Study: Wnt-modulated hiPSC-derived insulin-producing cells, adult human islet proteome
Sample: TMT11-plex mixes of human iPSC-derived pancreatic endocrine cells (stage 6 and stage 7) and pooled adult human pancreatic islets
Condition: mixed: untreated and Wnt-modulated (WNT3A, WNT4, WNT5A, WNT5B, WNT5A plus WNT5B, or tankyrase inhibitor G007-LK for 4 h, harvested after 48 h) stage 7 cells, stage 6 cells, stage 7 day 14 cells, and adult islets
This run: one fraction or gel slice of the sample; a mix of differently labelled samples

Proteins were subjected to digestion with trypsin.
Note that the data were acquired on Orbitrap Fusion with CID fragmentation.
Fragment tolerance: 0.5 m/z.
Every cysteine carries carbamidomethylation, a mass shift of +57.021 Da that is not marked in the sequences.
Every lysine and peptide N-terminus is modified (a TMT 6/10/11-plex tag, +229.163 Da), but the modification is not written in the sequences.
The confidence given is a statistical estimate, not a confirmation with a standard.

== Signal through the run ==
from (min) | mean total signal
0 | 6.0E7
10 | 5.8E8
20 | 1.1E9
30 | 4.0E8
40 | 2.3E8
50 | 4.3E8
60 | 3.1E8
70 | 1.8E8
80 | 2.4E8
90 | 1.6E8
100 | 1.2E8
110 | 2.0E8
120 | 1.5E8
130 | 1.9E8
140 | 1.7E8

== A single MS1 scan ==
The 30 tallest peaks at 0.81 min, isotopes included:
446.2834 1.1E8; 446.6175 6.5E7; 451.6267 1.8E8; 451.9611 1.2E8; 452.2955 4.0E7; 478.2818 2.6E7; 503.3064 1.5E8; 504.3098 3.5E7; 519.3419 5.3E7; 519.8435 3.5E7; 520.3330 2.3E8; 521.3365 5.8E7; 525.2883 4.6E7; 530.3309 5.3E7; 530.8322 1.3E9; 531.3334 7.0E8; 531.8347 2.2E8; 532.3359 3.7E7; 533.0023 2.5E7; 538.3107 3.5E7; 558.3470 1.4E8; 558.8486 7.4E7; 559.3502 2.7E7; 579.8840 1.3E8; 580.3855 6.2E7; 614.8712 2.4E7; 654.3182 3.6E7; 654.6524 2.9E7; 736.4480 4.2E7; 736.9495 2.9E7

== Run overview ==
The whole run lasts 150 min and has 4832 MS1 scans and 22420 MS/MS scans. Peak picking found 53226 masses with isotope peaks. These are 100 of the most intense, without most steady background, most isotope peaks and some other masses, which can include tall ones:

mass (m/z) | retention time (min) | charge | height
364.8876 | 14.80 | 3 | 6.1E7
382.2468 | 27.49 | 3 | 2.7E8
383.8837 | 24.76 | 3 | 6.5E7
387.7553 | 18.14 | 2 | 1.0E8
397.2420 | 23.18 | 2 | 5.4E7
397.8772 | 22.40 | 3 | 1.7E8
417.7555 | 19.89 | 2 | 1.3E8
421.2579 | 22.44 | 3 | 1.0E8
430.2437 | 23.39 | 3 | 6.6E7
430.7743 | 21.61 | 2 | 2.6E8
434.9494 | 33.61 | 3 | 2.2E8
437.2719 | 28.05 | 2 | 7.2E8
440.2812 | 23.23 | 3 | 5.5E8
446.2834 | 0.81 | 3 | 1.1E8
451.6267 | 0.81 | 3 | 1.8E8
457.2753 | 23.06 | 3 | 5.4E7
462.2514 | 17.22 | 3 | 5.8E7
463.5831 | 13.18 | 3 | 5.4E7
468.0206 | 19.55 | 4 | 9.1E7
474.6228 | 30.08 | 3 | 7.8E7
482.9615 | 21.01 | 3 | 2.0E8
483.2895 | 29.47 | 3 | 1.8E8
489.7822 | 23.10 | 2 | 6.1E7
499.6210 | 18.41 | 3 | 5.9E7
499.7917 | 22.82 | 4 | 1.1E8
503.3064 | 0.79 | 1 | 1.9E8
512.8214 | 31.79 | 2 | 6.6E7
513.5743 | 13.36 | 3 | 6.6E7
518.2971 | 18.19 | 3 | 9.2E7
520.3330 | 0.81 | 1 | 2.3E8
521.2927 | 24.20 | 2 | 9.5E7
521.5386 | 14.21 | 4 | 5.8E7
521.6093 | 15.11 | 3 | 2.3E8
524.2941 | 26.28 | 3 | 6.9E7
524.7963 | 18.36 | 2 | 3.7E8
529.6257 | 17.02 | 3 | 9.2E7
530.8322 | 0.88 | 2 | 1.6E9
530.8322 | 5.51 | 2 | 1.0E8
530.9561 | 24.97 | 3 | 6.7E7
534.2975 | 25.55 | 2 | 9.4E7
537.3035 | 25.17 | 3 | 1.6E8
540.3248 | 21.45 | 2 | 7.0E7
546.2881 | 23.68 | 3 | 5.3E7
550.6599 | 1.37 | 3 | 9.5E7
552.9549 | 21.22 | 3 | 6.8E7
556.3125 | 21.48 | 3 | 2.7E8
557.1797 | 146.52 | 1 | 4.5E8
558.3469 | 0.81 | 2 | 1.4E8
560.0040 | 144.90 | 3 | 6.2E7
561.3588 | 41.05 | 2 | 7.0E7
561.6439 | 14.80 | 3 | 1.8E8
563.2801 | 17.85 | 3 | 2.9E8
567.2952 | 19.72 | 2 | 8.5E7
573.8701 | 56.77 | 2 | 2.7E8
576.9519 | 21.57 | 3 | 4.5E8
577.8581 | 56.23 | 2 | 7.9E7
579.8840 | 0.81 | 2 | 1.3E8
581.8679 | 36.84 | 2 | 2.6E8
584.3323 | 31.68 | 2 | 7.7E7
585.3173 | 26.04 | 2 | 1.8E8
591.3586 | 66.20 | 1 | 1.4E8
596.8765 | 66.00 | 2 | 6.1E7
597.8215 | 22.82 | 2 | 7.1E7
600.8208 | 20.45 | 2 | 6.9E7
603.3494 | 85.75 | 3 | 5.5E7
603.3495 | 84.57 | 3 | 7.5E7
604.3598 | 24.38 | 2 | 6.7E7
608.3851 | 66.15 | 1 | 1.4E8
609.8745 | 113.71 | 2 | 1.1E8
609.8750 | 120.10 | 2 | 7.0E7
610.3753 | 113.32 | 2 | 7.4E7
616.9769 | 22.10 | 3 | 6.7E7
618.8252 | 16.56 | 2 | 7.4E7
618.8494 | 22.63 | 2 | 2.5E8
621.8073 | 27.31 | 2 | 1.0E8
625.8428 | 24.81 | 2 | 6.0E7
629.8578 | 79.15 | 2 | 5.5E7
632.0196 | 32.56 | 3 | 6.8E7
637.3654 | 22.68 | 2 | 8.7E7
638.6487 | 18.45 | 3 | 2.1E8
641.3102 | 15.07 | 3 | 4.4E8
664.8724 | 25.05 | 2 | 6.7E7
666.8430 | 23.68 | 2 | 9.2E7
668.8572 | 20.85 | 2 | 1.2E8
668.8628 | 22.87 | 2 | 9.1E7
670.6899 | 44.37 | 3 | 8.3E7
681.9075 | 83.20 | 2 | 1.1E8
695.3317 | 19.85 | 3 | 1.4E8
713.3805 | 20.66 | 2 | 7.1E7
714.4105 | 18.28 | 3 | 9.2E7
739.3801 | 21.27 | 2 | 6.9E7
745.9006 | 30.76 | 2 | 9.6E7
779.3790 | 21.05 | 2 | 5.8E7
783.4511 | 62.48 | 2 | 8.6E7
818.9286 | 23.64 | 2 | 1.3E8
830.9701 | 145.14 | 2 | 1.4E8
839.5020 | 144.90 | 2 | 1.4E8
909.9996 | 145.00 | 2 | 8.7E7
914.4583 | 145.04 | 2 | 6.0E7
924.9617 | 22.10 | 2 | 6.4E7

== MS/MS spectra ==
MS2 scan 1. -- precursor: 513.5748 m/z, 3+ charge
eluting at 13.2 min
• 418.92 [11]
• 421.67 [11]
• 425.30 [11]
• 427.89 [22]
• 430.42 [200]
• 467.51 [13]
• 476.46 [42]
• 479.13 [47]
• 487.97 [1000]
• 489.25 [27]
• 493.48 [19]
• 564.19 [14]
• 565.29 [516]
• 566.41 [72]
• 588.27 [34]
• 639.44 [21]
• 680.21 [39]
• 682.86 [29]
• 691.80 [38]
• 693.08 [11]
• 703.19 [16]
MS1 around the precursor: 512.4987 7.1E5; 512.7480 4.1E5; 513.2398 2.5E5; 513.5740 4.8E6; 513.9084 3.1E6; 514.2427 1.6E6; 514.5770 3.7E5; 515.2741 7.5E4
Call: GYDDRDYYSR
Estimated confidence: very strong, 99%
Competing matches: none close
Protein: Transformer-2 protein homolog beta (TRA2B, P62995)
What each peak is: 430.42 -> y6++; 476.46 -> b6++; 487.97 -> y7++; 565.29 -> b3; 566.41 -> b3 iso1; 588.27 -> y4; 639.44 -> b8++; 680.21 -> b4; 682.86 -> b9++

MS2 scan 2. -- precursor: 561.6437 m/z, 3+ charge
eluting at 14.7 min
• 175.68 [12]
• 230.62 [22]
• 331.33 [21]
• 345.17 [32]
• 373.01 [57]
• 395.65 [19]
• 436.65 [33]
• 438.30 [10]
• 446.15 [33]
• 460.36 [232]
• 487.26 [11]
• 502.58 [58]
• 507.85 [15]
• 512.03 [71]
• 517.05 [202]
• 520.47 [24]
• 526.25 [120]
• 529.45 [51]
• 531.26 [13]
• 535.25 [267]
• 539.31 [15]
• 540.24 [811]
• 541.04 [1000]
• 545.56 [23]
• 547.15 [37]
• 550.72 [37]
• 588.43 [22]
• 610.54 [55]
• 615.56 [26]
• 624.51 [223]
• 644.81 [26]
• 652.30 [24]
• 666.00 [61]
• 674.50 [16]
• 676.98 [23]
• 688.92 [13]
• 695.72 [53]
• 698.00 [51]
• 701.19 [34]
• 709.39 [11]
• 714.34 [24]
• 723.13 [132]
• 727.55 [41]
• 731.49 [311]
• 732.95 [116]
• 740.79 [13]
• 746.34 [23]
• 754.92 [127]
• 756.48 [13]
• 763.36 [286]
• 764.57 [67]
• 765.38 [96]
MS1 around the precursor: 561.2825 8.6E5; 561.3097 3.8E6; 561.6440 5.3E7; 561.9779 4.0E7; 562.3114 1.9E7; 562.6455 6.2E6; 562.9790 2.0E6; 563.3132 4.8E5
Call: TKTEISEM(+15.99)NR
Estimated confidence: strong, 90%
Competing matches: none close
Protein: Keratin, type II cytoskeletal 8 (KRT8, P05787) (or a close relative)
What each peak is: 331.33 -> b1; 547.15 -> y4-H2O; 624.51 -> b7++; 652.30 -> y5; 676.98 -> y9++; 698.00 -> b8++; 754.92 -> b9++; 765.38 -> y6

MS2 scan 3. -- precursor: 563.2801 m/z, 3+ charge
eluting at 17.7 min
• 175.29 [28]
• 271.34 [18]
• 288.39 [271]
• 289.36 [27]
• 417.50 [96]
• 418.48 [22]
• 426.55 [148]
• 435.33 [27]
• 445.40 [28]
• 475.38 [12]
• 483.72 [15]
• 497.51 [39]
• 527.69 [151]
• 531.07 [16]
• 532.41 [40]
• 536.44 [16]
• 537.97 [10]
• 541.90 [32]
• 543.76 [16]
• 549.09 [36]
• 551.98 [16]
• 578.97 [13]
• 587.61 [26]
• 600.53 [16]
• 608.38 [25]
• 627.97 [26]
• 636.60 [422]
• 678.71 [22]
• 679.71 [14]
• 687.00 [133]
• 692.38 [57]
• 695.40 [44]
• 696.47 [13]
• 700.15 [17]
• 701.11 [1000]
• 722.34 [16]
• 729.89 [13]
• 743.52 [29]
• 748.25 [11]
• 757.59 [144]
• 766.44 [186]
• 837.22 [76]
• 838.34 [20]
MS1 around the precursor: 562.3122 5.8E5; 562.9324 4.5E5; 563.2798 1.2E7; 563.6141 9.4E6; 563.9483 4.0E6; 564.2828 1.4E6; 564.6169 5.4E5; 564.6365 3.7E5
Call: TNYNDRYDEIR
Estimated confidence: very strong, 99%
Competing matches: none close
Protein: Large ribosomal subunit protein eL8 (RPL7A, P62424)
What each peak is: 175.29 -> y1; 288.39 -> y2; 426.55 -> y6++; 445.40 -> b2; 497.51 -> b6++; 532.41 -> y4; 608.38 -> b3; 636.60 -> b8++; 695.40 -> y5; 696.47 -> y5 iso1; 701.11 -> b9++; 757.59 -> b10++

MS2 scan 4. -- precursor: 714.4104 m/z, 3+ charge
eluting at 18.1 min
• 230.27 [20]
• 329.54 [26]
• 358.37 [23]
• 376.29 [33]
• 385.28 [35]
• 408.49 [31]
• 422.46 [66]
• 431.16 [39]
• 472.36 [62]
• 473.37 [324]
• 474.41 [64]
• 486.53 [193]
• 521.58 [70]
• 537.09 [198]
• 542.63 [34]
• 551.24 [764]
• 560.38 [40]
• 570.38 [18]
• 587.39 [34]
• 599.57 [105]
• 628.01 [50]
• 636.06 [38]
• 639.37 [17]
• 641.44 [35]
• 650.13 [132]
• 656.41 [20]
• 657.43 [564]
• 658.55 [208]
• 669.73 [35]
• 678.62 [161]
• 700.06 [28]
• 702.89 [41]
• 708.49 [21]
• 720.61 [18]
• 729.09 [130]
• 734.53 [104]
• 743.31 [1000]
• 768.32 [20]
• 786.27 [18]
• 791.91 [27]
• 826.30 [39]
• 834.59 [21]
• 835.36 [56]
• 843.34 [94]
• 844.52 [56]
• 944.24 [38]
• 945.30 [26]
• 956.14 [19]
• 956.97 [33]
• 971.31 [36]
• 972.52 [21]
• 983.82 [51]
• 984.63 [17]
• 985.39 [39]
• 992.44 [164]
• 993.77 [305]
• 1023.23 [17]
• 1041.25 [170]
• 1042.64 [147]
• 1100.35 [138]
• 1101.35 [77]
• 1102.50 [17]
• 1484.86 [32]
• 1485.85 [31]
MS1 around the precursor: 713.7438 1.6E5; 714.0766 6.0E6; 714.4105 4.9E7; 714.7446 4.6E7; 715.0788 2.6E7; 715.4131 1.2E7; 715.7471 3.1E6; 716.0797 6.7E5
Call: KQQQEPTGEPSPK
Estimated confidence: very strong, 99%
Competing matches: none close
Protein: High mobility group protein HMGI-C (HMGA2, P52926)
What each peak is: 376.29 -> y1; 473.37 -> y2; 474.41 -> y2 iso1; 486.53 -> b4++; 551.24 -> b5++; 560.38 -> y3; 587.39 -> b1; 599.57 -> b6++; 650.13 -> y10++ or b7++; 657.43 -> y4; 658.55 -> y4 iso1; 678.62 -> b8++; 708.49 -> parent-H2O+++; 743.31 -> b9++; 768.32 -> y5-H2O; 786.27 -> y5; 843.34 -> y6 or b3; 944.24 -> y7; 945.30 -> y7 iso1; 971.31 -> b4; 1041.25 -> y8; 1100.35 -> b5; 1101.35 -> b5 iso1; 1484.86 -> b9; 1485.85 -> b9 iso1

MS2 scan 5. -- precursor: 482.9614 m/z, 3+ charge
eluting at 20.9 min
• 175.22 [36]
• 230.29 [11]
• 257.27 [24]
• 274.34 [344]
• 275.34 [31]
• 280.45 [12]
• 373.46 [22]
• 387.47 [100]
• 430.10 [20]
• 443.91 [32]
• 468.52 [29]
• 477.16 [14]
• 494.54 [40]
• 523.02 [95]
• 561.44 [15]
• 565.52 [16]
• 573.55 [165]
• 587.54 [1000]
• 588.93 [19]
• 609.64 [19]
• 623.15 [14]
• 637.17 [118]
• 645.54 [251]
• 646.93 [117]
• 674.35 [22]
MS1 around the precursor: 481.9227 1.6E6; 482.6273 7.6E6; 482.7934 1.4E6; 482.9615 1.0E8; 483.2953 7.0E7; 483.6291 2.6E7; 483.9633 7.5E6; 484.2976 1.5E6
Call: KGEITGEVR
Estimated confidence: weak, 50%
Competing matches: KGELTGEVR [weak, 50%]
Mass alone cannot separate the I and L versions.
Protein: Filamin-A (FLNA, P21333) (or a close relative)
What each peak is under the best match: 175.22 -> y1; 257.27 -> y2-NH3; 274.34 -> y2; 387.47 -> b3++; 443.91 -> b4++; 494.54 -> b5++; 523.02 -> b6++; 561.44 -> y5; 587.54 -> b1 or b7++; 637.17 -> b8++; 674.35 -> y6

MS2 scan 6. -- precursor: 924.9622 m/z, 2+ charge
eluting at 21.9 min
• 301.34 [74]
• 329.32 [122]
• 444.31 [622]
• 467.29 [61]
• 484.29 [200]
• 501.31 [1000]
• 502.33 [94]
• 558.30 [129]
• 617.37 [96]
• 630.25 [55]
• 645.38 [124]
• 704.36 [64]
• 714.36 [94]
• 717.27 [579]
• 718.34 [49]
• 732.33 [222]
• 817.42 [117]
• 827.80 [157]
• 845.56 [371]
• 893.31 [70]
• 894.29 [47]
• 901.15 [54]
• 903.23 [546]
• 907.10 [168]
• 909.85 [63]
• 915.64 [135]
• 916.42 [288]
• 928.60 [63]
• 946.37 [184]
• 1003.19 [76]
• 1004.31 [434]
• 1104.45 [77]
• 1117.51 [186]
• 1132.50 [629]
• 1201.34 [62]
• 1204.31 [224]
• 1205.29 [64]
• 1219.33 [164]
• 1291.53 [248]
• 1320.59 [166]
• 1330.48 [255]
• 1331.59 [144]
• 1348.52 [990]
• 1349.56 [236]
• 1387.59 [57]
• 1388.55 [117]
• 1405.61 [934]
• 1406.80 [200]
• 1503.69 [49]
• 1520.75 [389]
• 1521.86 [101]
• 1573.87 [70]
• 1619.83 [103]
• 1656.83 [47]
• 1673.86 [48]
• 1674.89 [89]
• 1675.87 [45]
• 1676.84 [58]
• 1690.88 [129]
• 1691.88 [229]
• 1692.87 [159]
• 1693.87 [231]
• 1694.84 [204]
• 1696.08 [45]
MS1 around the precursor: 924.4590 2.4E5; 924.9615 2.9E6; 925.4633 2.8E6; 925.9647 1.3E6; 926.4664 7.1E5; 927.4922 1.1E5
Call: VDNSSLTGESEPQTR
Estimated confidence: very strong, 99%
Competing matches: none close
Protein: Sodium/potassium-transporting ATPase subunit alpha-1 (ATP1A1, P05023) (or a close relative)
What each peak is: 301.34 -> a1; 329.32 -> b1; 444.31 -> b2; 484.29 -> y4-NH3; 501.31 -> y4; 502.33 -> y4 iso1; 558.30 -> b3; 617.37 -> a4; 630.25 -> y5; 645.38 -> b4; 704.36 -> a5; 714.36 -> b5-H2O; 717.27 -> y6; 718.34 -> y6 iso1; 732.33 -> b5; 817.42 -> a6; 845.56 -> b6; 903.23 -> y8; 928.60 -> b7-H2O; 946.37 -> b7; 1004.31 -> y9; 1104.45 -> a9; 1117.51 -> y10; 1132.50 -> b9; 1201.34 -> b10-H2O; 1204.31 -> y11; 1205.29 -> y11 iso1; 1219.33 -> b10; 1291.53 -> y12; 1320.59 -> a11; 1330.48 -> b11-H2O; 1348.52 -> b11; 1349.56 -> b11 iso1; 1387.59 -> y13-H2O; 1388.55 -> y13-NH3; 1405.61 -> y13; 1406.80 -> y13 iso1; 1503.69 -> y14-NH3; 1520.75 -> y14; 1521.86 -> y14 iso1; 1573.87 -> b13; 1656.83 -> b14-H2O; 1674.89 -> b14; 1675.87 -> b14 iso1

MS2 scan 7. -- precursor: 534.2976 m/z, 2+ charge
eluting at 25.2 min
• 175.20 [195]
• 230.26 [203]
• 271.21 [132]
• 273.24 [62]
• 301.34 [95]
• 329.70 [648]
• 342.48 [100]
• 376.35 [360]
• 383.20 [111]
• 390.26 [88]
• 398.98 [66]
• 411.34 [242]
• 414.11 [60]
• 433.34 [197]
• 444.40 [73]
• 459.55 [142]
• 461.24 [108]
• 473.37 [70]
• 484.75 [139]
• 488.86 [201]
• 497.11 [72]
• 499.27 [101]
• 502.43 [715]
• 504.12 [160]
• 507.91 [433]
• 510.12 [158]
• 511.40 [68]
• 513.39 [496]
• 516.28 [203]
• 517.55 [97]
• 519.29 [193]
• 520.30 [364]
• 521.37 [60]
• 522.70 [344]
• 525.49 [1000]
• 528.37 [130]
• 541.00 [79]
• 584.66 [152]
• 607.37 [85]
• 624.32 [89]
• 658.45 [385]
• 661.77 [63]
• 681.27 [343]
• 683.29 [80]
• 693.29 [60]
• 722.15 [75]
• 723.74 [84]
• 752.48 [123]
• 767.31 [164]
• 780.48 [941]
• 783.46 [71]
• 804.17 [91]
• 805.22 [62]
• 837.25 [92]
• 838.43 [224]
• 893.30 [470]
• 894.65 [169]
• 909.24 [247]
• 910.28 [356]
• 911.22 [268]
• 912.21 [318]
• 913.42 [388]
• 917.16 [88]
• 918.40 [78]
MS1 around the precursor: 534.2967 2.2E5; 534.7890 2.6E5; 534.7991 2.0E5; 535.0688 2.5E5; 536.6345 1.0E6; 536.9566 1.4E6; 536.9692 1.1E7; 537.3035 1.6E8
Call: ACYGVLR
Estimated confidence: very strong, 99%
Competing matches: none close
Protein: Small ribosomal subunit protein uS3 (RPS3, P23396)
What each peak is: 175.20 -> y1; 271.21 -> y2-NH3; 273.24 -> a1; 301.34 -> b1; 433.34 -> a2; 444.40 -> y4; 461.24 -> b2; 525.49 -> parent-H2O++; 607.37 -> y5; 624.32 -> b3; 681.27 -> b4; 767.31 -> y6; 780.48 -> b5; 893.30 -> b6

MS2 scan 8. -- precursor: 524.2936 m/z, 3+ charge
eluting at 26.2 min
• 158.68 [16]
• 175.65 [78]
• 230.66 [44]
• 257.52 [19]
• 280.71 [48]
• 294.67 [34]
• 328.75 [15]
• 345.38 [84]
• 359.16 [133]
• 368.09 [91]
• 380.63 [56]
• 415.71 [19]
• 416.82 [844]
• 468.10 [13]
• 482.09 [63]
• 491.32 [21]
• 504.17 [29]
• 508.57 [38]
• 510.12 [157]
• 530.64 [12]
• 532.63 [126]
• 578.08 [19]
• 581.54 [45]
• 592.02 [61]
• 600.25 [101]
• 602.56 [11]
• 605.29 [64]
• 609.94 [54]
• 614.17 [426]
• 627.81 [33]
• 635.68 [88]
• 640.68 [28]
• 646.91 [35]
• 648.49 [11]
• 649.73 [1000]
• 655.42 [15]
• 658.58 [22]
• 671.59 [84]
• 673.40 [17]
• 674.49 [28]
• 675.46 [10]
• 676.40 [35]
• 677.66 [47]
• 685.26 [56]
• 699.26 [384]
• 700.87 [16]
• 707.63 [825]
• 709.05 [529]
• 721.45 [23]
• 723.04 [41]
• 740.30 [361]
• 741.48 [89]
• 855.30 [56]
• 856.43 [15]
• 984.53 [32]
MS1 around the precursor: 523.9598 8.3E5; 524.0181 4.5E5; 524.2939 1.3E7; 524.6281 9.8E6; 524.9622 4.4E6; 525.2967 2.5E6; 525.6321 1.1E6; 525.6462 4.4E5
Call: KEDMTYAVR
Estimated confidence: very strong, 99%
Competing matches: none close
Protein: Serine/arginine-rich splicing factor 1 (SRSF1, Q07955)
What each peak is: 345.38 -> y3; 359.16 -> b2++; 532.63 -> b5++; 614.17 -> b6++; 649.73 -> b7++; 699.26 -> b8++; 740.30 -> y6; 741.48 -> y6 iso1; 855.30 -> y7; 856.43 -> y7 iso1; 984.53 -> y8

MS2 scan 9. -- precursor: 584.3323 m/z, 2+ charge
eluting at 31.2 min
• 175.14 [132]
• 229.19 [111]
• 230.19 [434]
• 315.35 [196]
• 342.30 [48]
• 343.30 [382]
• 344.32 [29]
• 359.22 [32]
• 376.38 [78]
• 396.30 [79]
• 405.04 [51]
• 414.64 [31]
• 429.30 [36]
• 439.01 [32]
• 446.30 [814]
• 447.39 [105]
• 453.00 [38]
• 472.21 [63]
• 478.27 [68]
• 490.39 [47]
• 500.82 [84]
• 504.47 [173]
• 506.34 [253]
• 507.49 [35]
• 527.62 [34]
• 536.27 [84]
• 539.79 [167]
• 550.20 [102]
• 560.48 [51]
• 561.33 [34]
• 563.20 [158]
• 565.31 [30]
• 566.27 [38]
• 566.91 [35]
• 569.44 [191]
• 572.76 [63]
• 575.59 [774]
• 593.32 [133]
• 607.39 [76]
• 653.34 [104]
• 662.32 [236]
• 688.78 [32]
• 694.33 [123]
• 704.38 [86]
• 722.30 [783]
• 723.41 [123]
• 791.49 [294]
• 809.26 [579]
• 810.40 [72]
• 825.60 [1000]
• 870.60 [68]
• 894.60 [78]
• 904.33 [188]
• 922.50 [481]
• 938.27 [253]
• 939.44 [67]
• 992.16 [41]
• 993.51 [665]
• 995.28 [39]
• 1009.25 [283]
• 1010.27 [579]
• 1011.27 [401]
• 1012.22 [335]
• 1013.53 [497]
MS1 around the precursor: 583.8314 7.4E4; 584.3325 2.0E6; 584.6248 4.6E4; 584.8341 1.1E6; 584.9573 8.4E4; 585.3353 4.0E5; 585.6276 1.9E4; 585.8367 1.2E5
Call: LYSESLAR
Estimated confidence: very strong, 99%
Competing matches: none close
Protein: Rab GDP dissociation inhibitor beta (GDI2, P50395) (or a close relative)
What each peak is: 175.14 -> y1; 229.19 -> y2-NH3; 315.35 -> a1; 342.30 -> y3-NH3; 343.30 -> b1; 359.22 -> y3; 429.30 -> y4-NH3; 446.30 -> y4; 447.39 -> y4 iso1; 478.27 -> a2; 506.34 -> b2; 507.49 -> b2 iso1; 565.31 -> a3; 575.59 -> parent-H2O++; 593.32 -> b3; 662.32 -> y6; 704.38 -> b4-H2O; 722.30 -> b4; 723.41 -> b4 iso1; 791.49 -> b5-H2O; 825.60 -> y7; 894.60 -> a6; 922.50 -> b6; 993.51 -> b7

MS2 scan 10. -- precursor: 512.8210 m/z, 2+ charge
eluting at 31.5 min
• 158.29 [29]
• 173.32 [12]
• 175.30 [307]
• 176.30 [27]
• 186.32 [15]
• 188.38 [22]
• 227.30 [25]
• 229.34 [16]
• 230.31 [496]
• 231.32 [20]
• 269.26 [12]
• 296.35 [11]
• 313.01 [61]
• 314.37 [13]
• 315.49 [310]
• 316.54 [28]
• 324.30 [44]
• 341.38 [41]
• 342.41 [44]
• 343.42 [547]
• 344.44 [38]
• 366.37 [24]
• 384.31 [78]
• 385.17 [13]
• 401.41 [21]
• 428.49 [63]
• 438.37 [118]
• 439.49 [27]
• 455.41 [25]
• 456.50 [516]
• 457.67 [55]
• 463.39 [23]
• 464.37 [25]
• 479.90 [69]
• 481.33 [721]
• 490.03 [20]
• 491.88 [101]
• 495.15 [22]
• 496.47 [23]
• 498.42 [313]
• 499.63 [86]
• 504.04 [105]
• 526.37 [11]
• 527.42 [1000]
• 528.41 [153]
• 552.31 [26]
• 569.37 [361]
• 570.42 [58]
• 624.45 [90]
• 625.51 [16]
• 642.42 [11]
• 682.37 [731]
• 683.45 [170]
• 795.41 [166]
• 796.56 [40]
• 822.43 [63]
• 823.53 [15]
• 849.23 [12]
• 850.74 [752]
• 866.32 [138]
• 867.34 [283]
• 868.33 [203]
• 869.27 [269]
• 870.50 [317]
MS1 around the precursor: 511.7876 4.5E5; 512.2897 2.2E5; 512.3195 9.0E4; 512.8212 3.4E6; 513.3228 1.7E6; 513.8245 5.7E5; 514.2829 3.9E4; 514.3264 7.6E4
Call: IIAPPER
Estimated confidence: strong, 95%
Competing matches: none close
Protein: Actin, cytoplasmic 2 (ACTG1, P63261) (or a close relative)
What each peak is: 158.29 -> y1-NH3; 175.30 -> y1; 315.49 -> a1; 343.42 -> b1; 384.31 -> y3-NH3; 385.17 -> y3-NH3 iso1; 401.41 -> y3; 428.49 -> a2; 438.37 -> b2-H2O; 439.49 -> b2-H2O iso1; 456.50 -> b2; 457.67 -> b2 iso1; 498.42 -> y4; 504.04 -> parent-H2O++; 527.42 -> b3; 528.41 -> b3 iso1; 569.37 -> y5; 570.42 -> y5 iso1; 624.45 -> b4; 625.51 -> b4 iso1; 682.37 -> y6; 683.45 -> y6 iso1; 850.74 -> b6

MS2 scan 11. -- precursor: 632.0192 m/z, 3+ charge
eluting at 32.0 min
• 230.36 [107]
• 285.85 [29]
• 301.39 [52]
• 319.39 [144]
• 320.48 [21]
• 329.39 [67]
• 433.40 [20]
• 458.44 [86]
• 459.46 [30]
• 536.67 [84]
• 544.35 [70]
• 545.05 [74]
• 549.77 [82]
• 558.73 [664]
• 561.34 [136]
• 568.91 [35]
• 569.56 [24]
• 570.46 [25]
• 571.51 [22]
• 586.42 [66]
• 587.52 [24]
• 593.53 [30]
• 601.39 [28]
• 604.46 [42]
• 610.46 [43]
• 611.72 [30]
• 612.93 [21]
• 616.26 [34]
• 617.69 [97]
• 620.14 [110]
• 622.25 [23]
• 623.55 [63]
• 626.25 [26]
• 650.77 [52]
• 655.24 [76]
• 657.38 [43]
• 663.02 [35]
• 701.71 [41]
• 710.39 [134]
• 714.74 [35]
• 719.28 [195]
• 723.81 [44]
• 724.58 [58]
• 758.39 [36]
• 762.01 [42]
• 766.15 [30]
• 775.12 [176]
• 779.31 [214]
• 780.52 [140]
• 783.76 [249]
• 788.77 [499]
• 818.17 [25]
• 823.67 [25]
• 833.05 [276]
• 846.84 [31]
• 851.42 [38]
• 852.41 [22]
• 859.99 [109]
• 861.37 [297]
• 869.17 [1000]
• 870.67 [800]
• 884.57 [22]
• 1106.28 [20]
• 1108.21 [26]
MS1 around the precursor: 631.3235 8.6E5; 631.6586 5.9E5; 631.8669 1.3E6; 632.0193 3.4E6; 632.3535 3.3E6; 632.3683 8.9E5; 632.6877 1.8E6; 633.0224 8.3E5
Call: VEQATKPSFESGR
Estimated confidence: very strong, 99%
Competing matches: none close
Protein: RNA-binding motif protein, X chromosome (RBMX, P38159)
What each peak is: 319.39 -> y3; 329.39 -> b1; 458.44 -> b2; 459.46 -> b2 iso1; 558.73 -> b6++; 568.91 -> y8++; 586.42 -> b3; 587.52 -> b3 iso1; 655.24 -> y10++; 657.38 -> b4; 719.28 -> y11++; 779.31 -> y7; 783.76 -> y12++; 788.77 -> b10++

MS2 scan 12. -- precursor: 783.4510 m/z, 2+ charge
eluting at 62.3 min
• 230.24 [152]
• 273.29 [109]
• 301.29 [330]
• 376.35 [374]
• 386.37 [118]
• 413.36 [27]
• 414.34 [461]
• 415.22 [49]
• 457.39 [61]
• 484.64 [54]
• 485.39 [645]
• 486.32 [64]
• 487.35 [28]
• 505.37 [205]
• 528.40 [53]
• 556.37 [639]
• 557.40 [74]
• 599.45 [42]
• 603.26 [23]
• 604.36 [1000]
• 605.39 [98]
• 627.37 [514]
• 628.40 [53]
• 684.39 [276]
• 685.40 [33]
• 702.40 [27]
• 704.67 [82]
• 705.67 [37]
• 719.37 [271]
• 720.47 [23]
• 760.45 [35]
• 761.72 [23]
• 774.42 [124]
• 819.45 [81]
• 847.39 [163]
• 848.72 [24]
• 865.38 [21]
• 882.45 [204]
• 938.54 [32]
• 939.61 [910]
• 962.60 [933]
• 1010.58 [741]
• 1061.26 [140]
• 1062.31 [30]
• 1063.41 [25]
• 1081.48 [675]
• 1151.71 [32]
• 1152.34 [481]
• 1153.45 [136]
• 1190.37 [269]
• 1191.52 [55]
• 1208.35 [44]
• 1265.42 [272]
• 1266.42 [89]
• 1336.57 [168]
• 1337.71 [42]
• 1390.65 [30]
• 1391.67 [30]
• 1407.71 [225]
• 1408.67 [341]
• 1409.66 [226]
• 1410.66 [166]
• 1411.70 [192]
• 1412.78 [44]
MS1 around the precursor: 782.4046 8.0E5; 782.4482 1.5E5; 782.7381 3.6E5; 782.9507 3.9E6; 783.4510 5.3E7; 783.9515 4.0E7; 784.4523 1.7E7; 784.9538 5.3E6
Call: ALAAAGYDVEK
Estimated confidence: very strong, 99%
Competing matches: none close
Protein: Histone H1.2 (H1-2, P16403) (or a close relative)
What each peak is: 273.29 -> a1; 301.29 -> b1; 376.35 -> y1; 386.37 -> a2; 414.34 -> b2; 415.22 -> b2 iso1; 457.39 -> a3; 485.39 -> b3; 486.32 -> b3 iso1; 505.37 -> y2; 528.40 -> a4; 556.37 -> b4; 557.40 -> b4 iso1; 599.45 -> a5; 604.36 -> y3; 605.39 -> y3 iso1; 627.37 -> b5; 628.40 -> b5 iso1; 684.39 -> b6; 685.40 -> b6 iso1; 702.40 -> y4-NH3; 719.37 -> y4; 720.47 -> y4 iso1; 774.42 -> parent-H2O++; 819.45 -> a7; 847.39 -> b7; 865.38 -> y5-NH3; 882.45 -> y5; 939.61 -> y6; 962.60 -> b8; 1010.58 -> y7; 1081.48 -> y8; 1152.34 -> y9; 1153.45 -> y9 iso1; 1190.37 -> b10; 1191.52 -> b10 iso1; 1265.42 -> y10; 1266.42 -> y10 iso1

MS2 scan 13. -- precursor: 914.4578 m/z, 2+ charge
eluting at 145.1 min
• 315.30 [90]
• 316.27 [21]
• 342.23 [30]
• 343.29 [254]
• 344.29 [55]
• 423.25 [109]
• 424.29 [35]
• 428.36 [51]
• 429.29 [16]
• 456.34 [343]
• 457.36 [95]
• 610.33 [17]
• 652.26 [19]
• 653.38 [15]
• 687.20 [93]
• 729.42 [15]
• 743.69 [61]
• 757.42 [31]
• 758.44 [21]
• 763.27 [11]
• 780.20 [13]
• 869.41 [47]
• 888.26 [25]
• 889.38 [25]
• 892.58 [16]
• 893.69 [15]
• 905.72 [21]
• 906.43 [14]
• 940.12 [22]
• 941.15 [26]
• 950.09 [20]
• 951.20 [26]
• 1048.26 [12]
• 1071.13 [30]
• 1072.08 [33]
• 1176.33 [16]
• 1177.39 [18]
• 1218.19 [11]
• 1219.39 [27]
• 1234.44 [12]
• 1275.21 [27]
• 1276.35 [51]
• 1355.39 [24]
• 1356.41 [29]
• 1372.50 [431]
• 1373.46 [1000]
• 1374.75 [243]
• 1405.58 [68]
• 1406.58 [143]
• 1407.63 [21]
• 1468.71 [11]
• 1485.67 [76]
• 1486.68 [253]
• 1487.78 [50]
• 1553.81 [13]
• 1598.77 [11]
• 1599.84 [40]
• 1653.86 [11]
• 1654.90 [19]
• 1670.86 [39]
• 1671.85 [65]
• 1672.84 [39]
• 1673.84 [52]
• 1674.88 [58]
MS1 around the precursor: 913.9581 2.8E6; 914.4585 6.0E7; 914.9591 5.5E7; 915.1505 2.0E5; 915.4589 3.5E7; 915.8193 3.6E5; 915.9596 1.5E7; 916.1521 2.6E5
Call: IIPGFMCQGGDFTR
Estimated confidence: very strong, 99%
Competing matches: none close
Protein: Peptidyl-prolyl cis-trans isomerase A (PPIA, P62937) (or a close relative)
What each peak is: 315.30 -> a1; 343.29 -> b1; 423.25 -> y3; 424.29 -> y3 iso1; 428.36 -> a2; 456.34 -> b2; 457.36 -> b2 iso1; 652.26 -> y6; 687.20 -> y12++; 757.42 -> b5; 1372.50 -> y12; 1405.58 -> b11; 1485.67 -> y13; 1653.86 -> b13

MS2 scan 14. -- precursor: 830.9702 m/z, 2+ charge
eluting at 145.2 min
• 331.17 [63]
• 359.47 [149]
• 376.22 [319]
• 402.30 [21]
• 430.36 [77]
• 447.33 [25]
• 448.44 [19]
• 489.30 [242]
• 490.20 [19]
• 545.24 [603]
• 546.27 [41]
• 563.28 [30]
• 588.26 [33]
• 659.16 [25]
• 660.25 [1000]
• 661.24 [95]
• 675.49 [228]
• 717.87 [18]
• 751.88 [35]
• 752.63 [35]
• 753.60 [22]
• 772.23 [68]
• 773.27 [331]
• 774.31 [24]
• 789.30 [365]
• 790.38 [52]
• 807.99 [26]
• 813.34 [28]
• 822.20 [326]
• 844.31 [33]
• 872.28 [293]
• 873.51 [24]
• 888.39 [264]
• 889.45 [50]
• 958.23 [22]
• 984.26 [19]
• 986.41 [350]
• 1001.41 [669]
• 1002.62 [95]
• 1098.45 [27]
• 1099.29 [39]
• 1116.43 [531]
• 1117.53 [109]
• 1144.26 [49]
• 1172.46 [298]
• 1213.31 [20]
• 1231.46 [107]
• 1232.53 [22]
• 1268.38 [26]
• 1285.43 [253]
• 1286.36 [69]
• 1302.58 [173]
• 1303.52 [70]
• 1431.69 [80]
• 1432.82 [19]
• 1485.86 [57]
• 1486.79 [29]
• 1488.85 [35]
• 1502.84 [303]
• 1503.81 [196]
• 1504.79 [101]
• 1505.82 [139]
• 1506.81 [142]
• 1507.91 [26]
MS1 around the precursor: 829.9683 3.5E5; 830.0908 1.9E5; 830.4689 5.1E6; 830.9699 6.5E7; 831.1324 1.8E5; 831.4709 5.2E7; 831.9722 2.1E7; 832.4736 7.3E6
Call: EADDIVNWLK
Estimated confidence: very strong, 99%
Competing matches: none close
Protein: Protein disulfide-isomerase (P4HB, P07237)
What each peak is: 331.17 -> a1; 376.22 -> y1; 402.30 -> a2; 430.36 -> b2; 489.30 -> y2; 490.20 -> y2 iso1; 545.24 -> b3; 546.27 -> b3 iso1; 660.25 -> b4; 661.24 -> b4 iso1; 675.49 -> y3; 772.23 -> y4-NH3; 773.27 -> b5; 774.31 -> b5 iso1; 789.30 -> y4; 790.38 -> y4 iso1; 822.20 -> parent-H2O++; 844.31 -> a6; 872.28 -> b6; 888.39 -> y5; 889.45 -> y5 iso1; 986.41 -> b7; 1001.41 -> y6; 1098.45 -> y7-H2O; 1116.43 -> y7; 1117.53 -> y7 iso1; 1172.46 -> b8; 1231.46 -> y8; 1232.53 -> y8 iso1; 1268.38 -> b9-NH3; 1285.43 -> b9; 1286.36 -> b9 iso1; 1302.58 -> y9; 1303.52 -> y9 iso1

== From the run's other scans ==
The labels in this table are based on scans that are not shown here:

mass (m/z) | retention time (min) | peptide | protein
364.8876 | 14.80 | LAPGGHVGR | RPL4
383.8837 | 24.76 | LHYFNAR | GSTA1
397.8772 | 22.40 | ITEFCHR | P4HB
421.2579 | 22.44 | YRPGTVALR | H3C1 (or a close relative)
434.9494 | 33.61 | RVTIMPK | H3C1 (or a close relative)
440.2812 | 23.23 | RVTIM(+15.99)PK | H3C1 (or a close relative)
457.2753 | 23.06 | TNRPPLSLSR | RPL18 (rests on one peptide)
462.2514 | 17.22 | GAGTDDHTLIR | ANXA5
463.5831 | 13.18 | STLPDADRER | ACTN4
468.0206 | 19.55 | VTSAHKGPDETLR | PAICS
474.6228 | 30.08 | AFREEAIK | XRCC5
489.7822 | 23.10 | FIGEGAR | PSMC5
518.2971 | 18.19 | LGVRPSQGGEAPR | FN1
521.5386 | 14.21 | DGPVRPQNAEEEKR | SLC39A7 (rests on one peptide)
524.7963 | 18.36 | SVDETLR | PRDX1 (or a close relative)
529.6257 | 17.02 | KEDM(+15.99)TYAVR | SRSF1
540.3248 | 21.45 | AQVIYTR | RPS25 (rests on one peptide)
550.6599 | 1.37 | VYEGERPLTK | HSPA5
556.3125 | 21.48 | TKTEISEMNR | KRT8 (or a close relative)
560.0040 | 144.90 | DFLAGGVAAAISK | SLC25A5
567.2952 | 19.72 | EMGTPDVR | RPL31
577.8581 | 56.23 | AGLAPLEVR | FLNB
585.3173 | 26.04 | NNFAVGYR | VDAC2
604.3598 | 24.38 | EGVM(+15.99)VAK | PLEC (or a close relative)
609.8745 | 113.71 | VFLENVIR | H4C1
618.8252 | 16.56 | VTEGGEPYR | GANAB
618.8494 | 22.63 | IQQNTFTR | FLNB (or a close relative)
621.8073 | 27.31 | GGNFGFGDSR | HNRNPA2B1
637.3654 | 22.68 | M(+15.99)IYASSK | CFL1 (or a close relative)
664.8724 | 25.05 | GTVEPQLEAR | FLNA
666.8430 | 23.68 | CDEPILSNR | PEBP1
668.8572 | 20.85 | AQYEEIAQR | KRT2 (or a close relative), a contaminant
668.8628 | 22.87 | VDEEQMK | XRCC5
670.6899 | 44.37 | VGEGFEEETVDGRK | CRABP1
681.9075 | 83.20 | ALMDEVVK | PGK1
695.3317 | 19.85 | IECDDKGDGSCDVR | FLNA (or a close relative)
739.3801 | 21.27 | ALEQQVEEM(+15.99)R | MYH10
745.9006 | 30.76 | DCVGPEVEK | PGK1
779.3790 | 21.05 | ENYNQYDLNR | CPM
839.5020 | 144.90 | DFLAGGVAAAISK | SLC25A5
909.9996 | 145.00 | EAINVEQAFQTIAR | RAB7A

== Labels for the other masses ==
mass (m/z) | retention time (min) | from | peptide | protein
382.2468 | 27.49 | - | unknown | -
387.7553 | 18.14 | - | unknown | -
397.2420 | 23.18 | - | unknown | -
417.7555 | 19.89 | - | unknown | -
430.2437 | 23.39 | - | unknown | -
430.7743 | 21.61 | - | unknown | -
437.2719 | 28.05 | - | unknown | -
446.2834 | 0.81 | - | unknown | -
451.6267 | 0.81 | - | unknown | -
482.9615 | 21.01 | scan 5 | KGEITGEVR (I or L uncertain) | FLNA (or a close relative)
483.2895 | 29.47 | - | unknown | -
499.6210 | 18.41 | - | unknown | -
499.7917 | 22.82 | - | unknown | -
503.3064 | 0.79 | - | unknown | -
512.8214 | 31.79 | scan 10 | IIAPPER | ACTG1 (or a close relative)
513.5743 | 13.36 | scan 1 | GYDDRDYYSR | TRA2B
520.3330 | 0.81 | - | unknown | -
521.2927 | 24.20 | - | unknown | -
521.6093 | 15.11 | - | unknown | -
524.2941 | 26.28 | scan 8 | KEDMTYAVR | SRSF1
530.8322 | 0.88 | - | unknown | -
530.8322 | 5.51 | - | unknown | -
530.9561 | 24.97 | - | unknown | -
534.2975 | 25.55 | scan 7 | ACYGVLR | RPS3
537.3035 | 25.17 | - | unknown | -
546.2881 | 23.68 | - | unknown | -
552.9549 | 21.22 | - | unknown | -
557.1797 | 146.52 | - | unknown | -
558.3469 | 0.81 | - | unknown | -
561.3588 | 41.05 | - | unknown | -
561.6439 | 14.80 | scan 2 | TKTEISEM(+15.99)NR | KRT8 (or a close relative)
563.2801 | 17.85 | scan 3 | TNYNDRYDEIR | RPL7A
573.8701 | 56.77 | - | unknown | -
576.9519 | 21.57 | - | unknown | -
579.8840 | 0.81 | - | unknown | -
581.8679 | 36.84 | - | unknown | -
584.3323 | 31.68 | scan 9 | LYSESLAR | GDI2 (or a close relative)
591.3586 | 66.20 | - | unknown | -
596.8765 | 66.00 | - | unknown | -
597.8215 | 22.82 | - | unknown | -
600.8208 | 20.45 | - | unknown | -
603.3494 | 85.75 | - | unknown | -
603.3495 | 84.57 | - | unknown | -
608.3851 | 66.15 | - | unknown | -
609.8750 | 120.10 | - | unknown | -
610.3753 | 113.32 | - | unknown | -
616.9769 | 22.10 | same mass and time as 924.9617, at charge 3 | VDNSSLTGESEPQTR | ATP1A1 (or a close relative)
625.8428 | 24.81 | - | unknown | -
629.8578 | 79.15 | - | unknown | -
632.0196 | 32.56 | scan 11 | VEQATKPSFESGR | RBMX
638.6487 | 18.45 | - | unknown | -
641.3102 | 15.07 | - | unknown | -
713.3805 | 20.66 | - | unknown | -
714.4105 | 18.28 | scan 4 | KQQQEPTGEPSPK | HMGA2
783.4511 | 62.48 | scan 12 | ALAAAGYDVEK | H1-2 (or a close relative)
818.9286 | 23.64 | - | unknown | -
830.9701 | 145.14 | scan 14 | EADDIVNWLK | P4HB
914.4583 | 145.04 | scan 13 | IIPGFMCQGGDFTR | PPIA (or a close relative)
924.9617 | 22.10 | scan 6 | VDNSSLTGESEPQTR | ATP1A1 (or a close relative)

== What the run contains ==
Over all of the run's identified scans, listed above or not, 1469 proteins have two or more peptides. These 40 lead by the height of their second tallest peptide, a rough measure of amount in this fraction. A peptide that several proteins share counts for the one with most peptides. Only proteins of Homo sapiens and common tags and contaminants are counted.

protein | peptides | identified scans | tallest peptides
Protein disulfide-isomerase (P4HB, P07237) | 8 | 29 | 1.7E8 1.4E8 1.8E7
Filamin-A (FLNA, P21333) | 18 | 26 | 2.0E8 1.4E8 6.7E7
Histone H3.1 (H3C1, P68431) (or a close relative) | 5 | 20 | 5.5E8 1.0E8 9.6E6
Phosphoglycerate kinase 1 (PGK1, P00558) | 8 | 33 | 1.1E8 9.6E7 5.7E7
Filamin-B (FLNB, O75369) | 17 | 25 | 2.5E8 7.9E7 1.1E7
X-ray repair cross-complementing protein 5 (XRCC5, P13010) | 7 | 12 | 9.1E7 7.8E7 1.1E7
ATP-dependent RNA helicase A (DHX9, Q08211) | 11 | 13 | 4.9E7 4.7E7 5.2E6
Sarcoplasmic/endoplasmic reticulum calcium ATPase 2 (ATP2A2, P16615) | 6 | 8 | 5.7E7 4.7E7 2.1E7
Large ribosomal subunit protein uL3 (RPL3, P39023) | 6 | 6 | 5.2E7 4.7E7 4.7E6
Large ribosomal subunit protein uL4 (RPL4, P36578) | 5 | 8 | 6.1E7 4.6E7 5.1E6
Actin, cytoplasmic 2 (ACTG1, P63261) | 13 | 31 | 6.6E7 4.4E7 4.2E7
Annexin A2 (ANXA2, P07355) | 8 | 10 | 9.6E7 4.3E7 1.6E6
Cofilin-1 (CFL1, P23528) | 4 | 7 | 8.7E7 4.3E7 8.0E5
Phosphatidylethanolamine-binding protein 1 (PEBP1, P30086) | 4 | 8 | 9.2E7 4.0E7 5.4E5
Endoplasmic reticulum chaperone BiP (HSPA5, P11021) | 13 | 21 | 9.5E7 3.8E7 2.9E7
Spectrin alpha chain, non-erythrocytic 1 (SPTAN1, Q13813) | 15 | 20 | 4.6E7 3.7E7 9.0E6
Peptidyl-prolyl cis-trans isomerase B (PPIB, P23284) | 3 | 9 | 4.5E7 3.6E7 4.7E6
Heat shock 70 kDa protein 1A (HSPA1A, P0DMV8) | 3 | 4 | 4.6E7 3.5E7 4.3E6
Fibronectin (FN1, P02751) | 10 | 13 | 9.2E7 3.2E7 2.4E7
Keratin, type II cytoskeletal 8 (KRT8, P05787) | 16 | 30 | 2.7E8 3.1E7 1.3E7
Heat shock protein HSP 90-beta (HSP90AB1, P08238) | 13 | 30 | 5.2E7 3.1E7 8.5E6
Alpha-actinin-4 (ACTN4, O43707) | 13 | 23 | 5.4E7 3.1E7 1.7E7
Sodium/potassium-transporting ATPase subunit alpha-1 (ATP1A1, P05023) | 7 | 9 | 6.4E7 3.1E7 6.4E5
Annexin A4 (ANXA4, P09525) | 7 | 19 | 5.0E7 2.9E7 1.8E7
Alpha-enolase (ENO1, P06733) | 8 | 51 | 5.3E7 2.8E7 1.2E7
Transportin-1 (TNPO1, Q92973) | 2 | 2 | 3.1E7 2.4E7
Peroxiredoxin-1 (PRDX1, Q06830) | 6 | 20 | 3.7E8 2.2E7 6.9E6
Keratin, type II cytoskeletal 2 epidermal (KRT2, P35908), a common contaminant | 8 | 10 | 1.2E8 2.1E7 3.6E6
Heterogeneous nuclear ribonucleoprotein Q (SYNCRIP, O60506) | 2 | 3 | 3.5E7 2.1E7
Dolichyl-diphosphooligosaccharide--protein glycosyltransferase subunit 1 (RPN1, P04843) | 2 | 2 | 2.3E7 2.0E7
Fatty acid-binding protein 5 (FABP5, Q01469) | 5 | 11 | 2.4E7 1.8E7 2.5E6
Glutathione S-transferase A1 (GSTA1, P08263) | 6 | 17 | 6.5E7 1.7E7 1.3E7
Neutral alpha-glucosidase AB (GANAB, Q14697) | 8 | 10 | 7.4E7 1.7E7 2.7E6
Solute carrier family 25 member 3 (SLC25A3, Q00325) | 2 | 4 | 4.8E7 1.7E7
Splicing factor 3B subunit 1 (SF3B1, O75533) | 5 | 9 | 2.4E7 1.6E7 7.3E5
Splicing factor U2AF 35 kDa subunit (U2AF1, Q01081) | 3 | 6 | 3.5E7 1.6E7 1.2E7
Plectin (PLEC, Q15149) | 13 | 15 | 6.7E7 1.5E7 7.6E6
Endoplasmin (HSP90B1, P14625) | 10 | 18 | 2.0E7 1.4E7 1.3E7
Far upstream element-binding protein 2 (KHSRP, Q92945) | 7 | 7 | 1.6E7 1.4E7 7.8E6
LIM and SH3 domain protein 1 (LASP1, Q14847) | 6 | 7 | 4.3E7 1.4E7 5.6E6